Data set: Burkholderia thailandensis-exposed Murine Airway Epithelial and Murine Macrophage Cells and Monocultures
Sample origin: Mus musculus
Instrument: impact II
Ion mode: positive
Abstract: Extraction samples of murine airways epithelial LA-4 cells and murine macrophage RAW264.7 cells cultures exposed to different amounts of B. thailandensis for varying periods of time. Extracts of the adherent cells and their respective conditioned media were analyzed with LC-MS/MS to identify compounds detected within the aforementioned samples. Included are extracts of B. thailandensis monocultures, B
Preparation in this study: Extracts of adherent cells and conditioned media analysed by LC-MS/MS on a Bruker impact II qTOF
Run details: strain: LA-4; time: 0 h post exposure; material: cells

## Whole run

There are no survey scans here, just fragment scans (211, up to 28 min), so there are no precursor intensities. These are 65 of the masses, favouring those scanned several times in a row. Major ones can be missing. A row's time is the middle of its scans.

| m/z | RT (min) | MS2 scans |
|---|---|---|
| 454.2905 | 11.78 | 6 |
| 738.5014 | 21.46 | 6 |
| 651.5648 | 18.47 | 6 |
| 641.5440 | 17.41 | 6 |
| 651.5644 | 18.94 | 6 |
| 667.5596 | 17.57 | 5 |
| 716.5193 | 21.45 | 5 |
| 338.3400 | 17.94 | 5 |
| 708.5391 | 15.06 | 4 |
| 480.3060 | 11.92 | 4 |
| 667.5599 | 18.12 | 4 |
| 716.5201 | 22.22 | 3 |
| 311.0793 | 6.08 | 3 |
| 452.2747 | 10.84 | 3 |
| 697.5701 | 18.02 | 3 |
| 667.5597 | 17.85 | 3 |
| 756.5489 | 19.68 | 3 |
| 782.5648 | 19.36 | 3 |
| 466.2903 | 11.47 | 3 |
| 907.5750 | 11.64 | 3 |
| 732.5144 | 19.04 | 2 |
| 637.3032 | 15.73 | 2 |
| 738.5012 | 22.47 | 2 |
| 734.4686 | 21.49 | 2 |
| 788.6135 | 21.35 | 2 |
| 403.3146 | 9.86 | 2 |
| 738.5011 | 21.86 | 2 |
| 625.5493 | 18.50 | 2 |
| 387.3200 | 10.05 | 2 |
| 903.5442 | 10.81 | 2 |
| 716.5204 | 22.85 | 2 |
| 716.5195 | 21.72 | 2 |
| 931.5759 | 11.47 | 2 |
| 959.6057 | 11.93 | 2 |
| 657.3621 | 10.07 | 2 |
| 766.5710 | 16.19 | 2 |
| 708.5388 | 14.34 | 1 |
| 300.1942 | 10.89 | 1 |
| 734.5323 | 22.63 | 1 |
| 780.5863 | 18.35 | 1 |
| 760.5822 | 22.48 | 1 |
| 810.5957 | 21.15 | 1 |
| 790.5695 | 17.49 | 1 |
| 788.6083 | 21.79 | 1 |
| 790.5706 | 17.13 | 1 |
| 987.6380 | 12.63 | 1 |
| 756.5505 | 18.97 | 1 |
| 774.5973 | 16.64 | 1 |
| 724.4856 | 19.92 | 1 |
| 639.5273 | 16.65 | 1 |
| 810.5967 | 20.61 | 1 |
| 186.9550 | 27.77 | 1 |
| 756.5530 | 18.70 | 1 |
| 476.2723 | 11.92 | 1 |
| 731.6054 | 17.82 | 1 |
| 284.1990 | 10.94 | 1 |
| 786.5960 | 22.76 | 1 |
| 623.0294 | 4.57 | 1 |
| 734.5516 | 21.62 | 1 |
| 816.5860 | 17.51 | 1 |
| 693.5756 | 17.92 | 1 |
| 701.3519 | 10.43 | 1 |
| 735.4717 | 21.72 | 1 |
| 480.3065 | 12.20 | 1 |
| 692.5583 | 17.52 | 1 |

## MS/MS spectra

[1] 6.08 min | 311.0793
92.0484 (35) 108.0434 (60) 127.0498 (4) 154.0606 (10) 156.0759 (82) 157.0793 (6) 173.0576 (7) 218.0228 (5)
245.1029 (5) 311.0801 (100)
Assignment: Assigned product ions: 156.0759 C6H10N3O2+, 154.0606 C6H8N3O2+, 108.0434 C6H6NO+, 92.0484 C6H6N+. [M+H]+, C12H14N4O4S, COc1cc(NS(=O)(=O)c2ccc(N)cc2)nc(OC)n1, Sulfadimethoxine [level 2]. Belongs to Benzenoids / Benzene and substituted derivatives.

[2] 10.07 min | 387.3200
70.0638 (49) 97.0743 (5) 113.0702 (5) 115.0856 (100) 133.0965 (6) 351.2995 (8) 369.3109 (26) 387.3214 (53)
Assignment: Fragments: 115.0856 C5H11N2O+, 70.0638 C4H8N+. C21H42N2O4, [M+H]+: 3-hydroxyhexadecanoyl ornithine or an isomer (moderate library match). C(CN)CC(NC(=O)CC(O)CCCCCCCCCCCCC)C(=O)O Chain isomers are possible.

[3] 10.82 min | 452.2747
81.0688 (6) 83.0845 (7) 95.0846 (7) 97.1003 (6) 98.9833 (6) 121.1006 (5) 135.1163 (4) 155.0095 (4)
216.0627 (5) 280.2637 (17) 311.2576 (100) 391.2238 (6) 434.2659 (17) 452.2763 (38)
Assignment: Assigned product ions: 434.2659 C21H41NO6P+, 311.2576 C19H35O3+. Level 3: LPE 16:1 | C21H42NO7P | [M+H]+. The chain is known only by its carbons and double bonds.

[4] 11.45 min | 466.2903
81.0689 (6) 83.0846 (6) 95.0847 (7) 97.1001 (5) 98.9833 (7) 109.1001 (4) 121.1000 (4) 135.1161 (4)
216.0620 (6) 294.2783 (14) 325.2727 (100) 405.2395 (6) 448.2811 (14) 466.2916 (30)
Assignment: Assigned product ions: 448.2811 C22H43NO6P+, 325.2727 C20H37O3+, 294.2783 C19H36NO+. Level 3: LPE 17:1 | C22H44NO7P | [M+H]+. The chain is known only by its carbons and double bonds.

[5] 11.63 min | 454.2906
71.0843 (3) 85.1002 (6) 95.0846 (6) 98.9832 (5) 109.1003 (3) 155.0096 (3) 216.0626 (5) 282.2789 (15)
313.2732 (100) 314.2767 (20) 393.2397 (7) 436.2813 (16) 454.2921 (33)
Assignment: Fragments: 436.2813 C21H43NO6P+, 393.2397 C19H38O6P+, 313.2732 C19H37O3+, 282.2789 C18H36NO+. Fragments are those of a lysophosphatidylethanolamine. Mass fits LPE 16:0, C21H44NO7P, as [M+H]+.

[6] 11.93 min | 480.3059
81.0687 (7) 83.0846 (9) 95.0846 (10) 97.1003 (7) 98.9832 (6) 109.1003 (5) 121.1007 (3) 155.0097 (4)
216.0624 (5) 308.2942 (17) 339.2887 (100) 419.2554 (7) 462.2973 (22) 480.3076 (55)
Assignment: Peaks explained: 462.2973 C23H45NO6P+, 339.2887 C21H39O3+. LPE 18:1, C23H46NO7P, [M+H]+; lysophosphatidylethanolamine by its class-specific fragments. Double-bond position and branching are not determined.

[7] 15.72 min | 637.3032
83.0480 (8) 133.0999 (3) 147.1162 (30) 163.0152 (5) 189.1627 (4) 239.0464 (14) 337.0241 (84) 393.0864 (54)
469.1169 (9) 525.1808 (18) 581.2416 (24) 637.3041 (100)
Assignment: Fragment formulas: 581.2416 C29H43O8P2+, 469.1169 C21H27O8P2+, 189.1627 C14H21+, 147.1162 C11H15+, 83.0480 C5H7O+. Tentatively CC(C)(C)c1ccc(OP2(=O)OCC3(CO2)COP(=O)(Oc2ccc(C(C)(C)C)cc2C(C)(C)C)OC3)c(C(C)(C)C)c1 (C33H50O8P2, [M+H]+).
Ranked candidates for C33H50O8P2 [M+H]+:
  CC(C)(C)c1ccc(OP2(=O)OCC3(CO2)COP(=O)(Oc2ccc(C(C)(C)C)cc2C(C)(C)C)OC3)c(C(C)(C)C)c1 0.63
  not listed 0.37

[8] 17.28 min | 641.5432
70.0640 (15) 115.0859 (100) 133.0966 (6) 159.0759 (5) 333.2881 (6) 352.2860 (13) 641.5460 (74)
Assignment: Assigned product ions: 333.2881 C21H37N2O+, 133.0966 C5H13N2O2+, 115.0859 C5H11N2O+, 70.0640 C4H8N+. Ion C37H73N2O6+, likely [M+H]+ of C37H72N2O6; structure open. Class: Carboxylic acids and derivatives.

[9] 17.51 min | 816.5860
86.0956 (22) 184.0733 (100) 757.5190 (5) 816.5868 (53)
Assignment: Tentatively the lipid PC O-40:8 (C48H82NO7P, [M+H]+).

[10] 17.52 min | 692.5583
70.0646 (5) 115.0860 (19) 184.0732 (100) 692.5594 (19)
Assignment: Probably LPC 30:0, C38H78NO7P, as [M+H]+.

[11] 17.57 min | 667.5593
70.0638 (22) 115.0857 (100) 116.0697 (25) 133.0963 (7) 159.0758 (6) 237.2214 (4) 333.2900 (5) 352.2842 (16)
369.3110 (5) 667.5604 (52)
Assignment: Ion C39H75N2O6+, likely [M+H]+ of C39H74N2O6; structure open. Class: Carboxylic acids and derivatives.
Ranked candidates for C39H74N2O6 [M+H]+:
  CCCCCCC=CCCCCCCCC(O)CC(=O)OC(CCCCCCCCCCCCC)CC(=O)NC(CCCN)C(=O)O (in silico) 0.11
  not listed 0.89

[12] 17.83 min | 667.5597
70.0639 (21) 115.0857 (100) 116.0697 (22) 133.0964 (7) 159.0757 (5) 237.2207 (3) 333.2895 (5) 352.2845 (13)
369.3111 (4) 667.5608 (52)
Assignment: Assigned ions: 116.0697 C5H10NO2+, 115.0857 C5H11N2O+. Ion C39H75N2O6+, likely [M+H]+ of C39H74N2O6; structure open. Class: Carboxylic acids and derivatives.
Ranked candidates for C39H74N2O6 [M+H]+:
  CCCCCCC=CCCCCCCCC(O)CC(=O)OC(CCCCCCCCCCCCC)CC(=O)NC(CCCN)C(=O)O (in silico) 0.11
  not listed 0.89

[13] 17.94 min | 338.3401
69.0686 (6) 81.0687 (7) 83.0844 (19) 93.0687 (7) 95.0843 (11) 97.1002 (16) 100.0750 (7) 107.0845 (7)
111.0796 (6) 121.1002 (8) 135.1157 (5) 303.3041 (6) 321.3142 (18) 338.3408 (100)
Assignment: Fragments: 321.3142 C22H41O+, 97.1002 C7H13+, 95.0843 C7H11+, 83.0844 C6H11+. Tentative: FA 22:1 amide (C22H43NO, [M+H]+). Double-bond position and branching are not determined. Class: fatty acid amide.

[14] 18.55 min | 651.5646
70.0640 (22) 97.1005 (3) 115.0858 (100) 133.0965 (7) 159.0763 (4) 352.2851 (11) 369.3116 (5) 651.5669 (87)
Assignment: Fragment formulas: 159.0763 C6H11N2O3+, 133.0965 C5H13N2O2+, 115.0858 C5H11N2O+, 70.0640 C4H8N+. Tentatively CCCCCCCCC=CCCCCCCCCCCCC(=O)OC(CCCCC)CCCCCC(=O)NC(CCCN)C(=O)O or a related isomer (C39H74N2O5, [M+H]+). Class: Carboxylic acids and derivatives.

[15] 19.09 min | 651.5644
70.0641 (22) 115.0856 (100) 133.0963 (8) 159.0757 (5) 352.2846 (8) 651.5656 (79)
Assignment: Fragments: 115.0856 C5H11N2O+, 70.0641 C4H8N+. Tentatively CCCCCCCCC=CCCCCCCCCCCCC(=O)OC(CCCCC)CCCCCC(=O)NC(CCCN)C(=O)O or a related isomer (C39H74N2O5, [M+H]+). Class: Carboxylic acids and derivatives.

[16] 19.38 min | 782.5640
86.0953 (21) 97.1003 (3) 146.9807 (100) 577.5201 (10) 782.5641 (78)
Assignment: Peaks explained: 146.9807 C2H5NaO4P+, 86.0953 C5H12N+. [M+Na]+ of PC O-34:2;O, C42H82NO8P.

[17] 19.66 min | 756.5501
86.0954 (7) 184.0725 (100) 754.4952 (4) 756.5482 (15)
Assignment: Ion C42H79NO8P+, likely [M+H]+ of C42H78NO8P; structure open. Class: Glycerophospholipids.

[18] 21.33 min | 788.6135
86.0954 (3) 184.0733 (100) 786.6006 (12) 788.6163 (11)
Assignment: Ion C44H87NO8P+, likely [M+H]+ of C44H86NO8P; structure open. Class: Glycerophospholipids.

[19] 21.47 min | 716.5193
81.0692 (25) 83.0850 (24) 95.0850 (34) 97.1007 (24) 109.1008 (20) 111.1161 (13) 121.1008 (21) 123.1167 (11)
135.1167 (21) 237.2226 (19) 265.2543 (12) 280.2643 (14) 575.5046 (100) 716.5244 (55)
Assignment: Fragments: 97.1007 C7H13+, 95.0850 C7H11+, 81.0692 C6H9+. [M+H]+ of PE 34:2, C39H74NO8P (rule-based lipid annotation). Sum composition; the individual chains are not resolved.

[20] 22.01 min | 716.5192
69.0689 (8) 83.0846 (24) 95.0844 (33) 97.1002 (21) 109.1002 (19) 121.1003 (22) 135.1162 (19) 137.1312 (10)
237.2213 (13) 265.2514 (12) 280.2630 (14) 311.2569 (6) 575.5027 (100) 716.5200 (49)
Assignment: Assigned product ions: 575.5027 C37H67O4+, 121.1003 C9H13+, 95.0844 C7H11+, 83.0846 C6H11+. Fragments are those of a phosphatidylethanolamine. Mass fits PE 34:2, C39H74NO8P, as [M+H]+.

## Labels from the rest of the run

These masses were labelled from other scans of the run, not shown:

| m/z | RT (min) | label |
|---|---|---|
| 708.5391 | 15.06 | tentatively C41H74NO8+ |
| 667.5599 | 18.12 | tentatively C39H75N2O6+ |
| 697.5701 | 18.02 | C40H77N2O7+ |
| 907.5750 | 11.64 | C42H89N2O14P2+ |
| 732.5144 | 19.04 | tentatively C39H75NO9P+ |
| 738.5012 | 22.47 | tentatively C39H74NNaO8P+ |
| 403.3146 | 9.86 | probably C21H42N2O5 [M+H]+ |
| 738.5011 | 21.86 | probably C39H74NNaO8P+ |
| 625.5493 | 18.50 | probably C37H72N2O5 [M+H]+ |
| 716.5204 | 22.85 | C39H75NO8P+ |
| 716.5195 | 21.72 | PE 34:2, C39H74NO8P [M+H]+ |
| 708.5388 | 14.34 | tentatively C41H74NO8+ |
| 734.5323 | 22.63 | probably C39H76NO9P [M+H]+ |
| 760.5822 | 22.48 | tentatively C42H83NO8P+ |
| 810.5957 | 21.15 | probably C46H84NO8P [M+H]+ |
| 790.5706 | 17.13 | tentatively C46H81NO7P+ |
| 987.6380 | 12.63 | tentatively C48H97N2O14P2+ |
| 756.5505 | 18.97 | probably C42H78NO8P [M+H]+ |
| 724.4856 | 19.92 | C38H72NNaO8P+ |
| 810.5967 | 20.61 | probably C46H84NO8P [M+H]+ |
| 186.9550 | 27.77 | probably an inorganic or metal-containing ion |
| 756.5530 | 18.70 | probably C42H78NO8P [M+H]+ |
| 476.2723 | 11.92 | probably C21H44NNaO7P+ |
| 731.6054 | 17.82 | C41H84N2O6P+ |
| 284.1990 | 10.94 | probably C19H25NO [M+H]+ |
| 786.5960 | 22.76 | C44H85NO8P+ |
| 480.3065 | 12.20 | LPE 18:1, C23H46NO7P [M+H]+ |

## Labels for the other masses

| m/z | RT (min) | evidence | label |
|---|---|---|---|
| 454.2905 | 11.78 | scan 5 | LPE 16:0, C21H44NO7P [M+H]+ |
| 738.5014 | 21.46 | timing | probably [M+Na]+ of the molecule that gives 716.5193 (PE 34:2) |
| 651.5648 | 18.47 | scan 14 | tentatively CCCCCCCCC=CCCCCCCCCCCCC(=O)OC(CCCCC)CCCCCC(=O)NC(CCCN)C(=O)O or an isomer, C39H74N2O5 [M+H]+ |
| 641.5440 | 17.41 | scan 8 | probably C37H72N2O6 [M+H]+ |
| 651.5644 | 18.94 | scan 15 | tentatively CCCCCCCCC=CCCCCCCCCCCCC(=O)OC(CCCCC)CCCCCC(=O)NC(CCCN)C(=O)O or an isomer, C39H74N2O5 [M+H]+ |
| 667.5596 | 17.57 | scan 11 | probably C39H74N2O6 [M+H]+ |
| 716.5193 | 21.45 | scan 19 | PE 34:2, C39H74NO8P [M+H]+ |
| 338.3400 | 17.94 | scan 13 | tentatively FA 22:1 amide or an isomer, C22H43NO [M+H]+, usually a lab contaminant |
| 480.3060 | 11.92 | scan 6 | LPE 18:1, C23H46NO7P [M+H]+ |
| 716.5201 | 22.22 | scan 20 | PE 34:2, C39H74NO8P [M+H]+ |
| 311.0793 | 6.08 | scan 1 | putatively Sulfadimethoxine, C12H14N4O4S [M+H]+, often an added standard |
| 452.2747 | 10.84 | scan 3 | LPE 16:1, C21H42NO7P [M+H]+ |
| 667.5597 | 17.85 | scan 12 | probably C39H74N2O6 [M+H]+ |
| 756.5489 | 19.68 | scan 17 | probably C42H78NO8P [M+H]+ |
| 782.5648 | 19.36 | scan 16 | PC O-34:2;O, C42H82NO8P [M+Na]+ |
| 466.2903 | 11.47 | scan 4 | LPE 17:1, C22H44NO7P [M+H]+ |
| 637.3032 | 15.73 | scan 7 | tentatively CC(C)(C)c1ccc(OP2(=O)OCC3(CO2)COP(=O)(Oc2ccc(C(C)(C)C)cc2C(C)(C)C)OC3)c(C(C)(C)C)c1, C33H50O8P2 [M+H]+, usually a lab contaminant |
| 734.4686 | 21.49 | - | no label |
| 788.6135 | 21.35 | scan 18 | probably C44H86NO8P [M+H]+ |
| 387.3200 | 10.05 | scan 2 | tentatively 3-hydroxyhexadecanoyl ornithine or an isomer, C21H42N2O4 [M+H]+ |
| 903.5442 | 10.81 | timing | probably [2M+H]+ of the molecule that gives 452.2747 (LPE 16:1) |
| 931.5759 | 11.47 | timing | probably [2M+H]+ of the molecule that gives 466.2903 (LPE 17:1) |
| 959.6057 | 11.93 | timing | probably [2M+H]+ of the molecule that gives 480.3060 (LPE 18:1) |
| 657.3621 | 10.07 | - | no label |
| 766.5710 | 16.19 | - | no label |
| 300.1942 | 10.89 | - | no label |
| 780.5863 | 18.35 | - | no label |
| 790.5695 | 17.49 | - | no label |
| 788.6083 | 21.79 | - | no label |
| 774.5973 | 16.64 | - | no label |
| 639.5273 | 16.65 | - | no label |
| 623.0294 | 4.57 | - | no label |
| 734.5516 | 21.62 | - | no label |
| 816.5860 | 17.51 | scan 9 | tentatively PC O-40:8, C48H82NO7P [M+H]+ |
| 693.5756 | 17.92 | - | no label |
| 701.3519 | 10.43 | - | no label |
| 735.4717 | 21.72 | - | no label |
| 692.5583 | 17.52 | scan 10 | likely LPC 30:0, C38H78NO7P [M+H]+ |

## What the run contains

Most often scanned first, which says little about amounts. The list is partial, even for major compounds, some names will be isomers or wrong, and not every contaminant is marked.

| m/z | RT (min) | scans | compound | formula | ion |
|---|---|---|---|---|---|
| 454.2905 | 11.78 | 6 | LPE 16:0 | C21H44NO7P | [M+H]+ |
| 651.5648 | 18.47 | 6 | tentatively CCCCCCCCC=CCCCCCCCCCCCC(=O)OC(CCCCC)CCCCCC(=O)NC(CCCN)C(=O)O or an isomer | C39H74N2O5 | [M+H]+ |
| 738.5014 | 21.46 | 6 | PE 34:2 | C39H74NO8P | probably [M+Na]+ |
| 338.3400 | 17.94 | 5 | tentatively FA 22:1 amide or an isomer, usually a lab contaminant | C22H43NO | [M+H]+ |
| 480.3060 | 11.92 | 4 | LPE 18:1 | C23H46NO7P | [M+H]+ |
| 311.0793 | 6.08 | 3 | putatively Sulfadimethoxine, often an added standard | C12H14N4O4S | [M+H]+ |
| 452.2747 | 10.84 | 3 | LPE 16:1 | C21H42NO7P | [M+H]+ |
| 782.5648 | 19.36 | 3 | PC O-34:2;O | C42H82NO8P | [M+Na]+ |
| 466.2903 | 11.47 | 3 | LPE 17:1 | C22H44NO7P | [M+H]+ |
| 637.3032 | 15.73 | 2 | tentatively CC(C)(C)c1ccc(OP2(=O)OCC3(CO2)COP(=O)(Oc2ccc(C(C)(C)C)cc2C(C)(C)C)OC3)c(C(C)(C)C)c1, usually a lab contaminant | C33H50O8P2 | [M+H]+ |
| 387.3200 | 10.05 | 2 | tentatively 3-hydroxyhexadecanoyl ornithine or an isomer | C21H42N2O4 | [M+H]+ |
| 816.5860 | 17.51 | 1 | tentatively PC O-40:8 | C48H82NO7P | [M+H]+ |
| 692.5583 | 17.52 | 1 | likely LPC 30:0 | C38H78NO7P | [M+H]+ |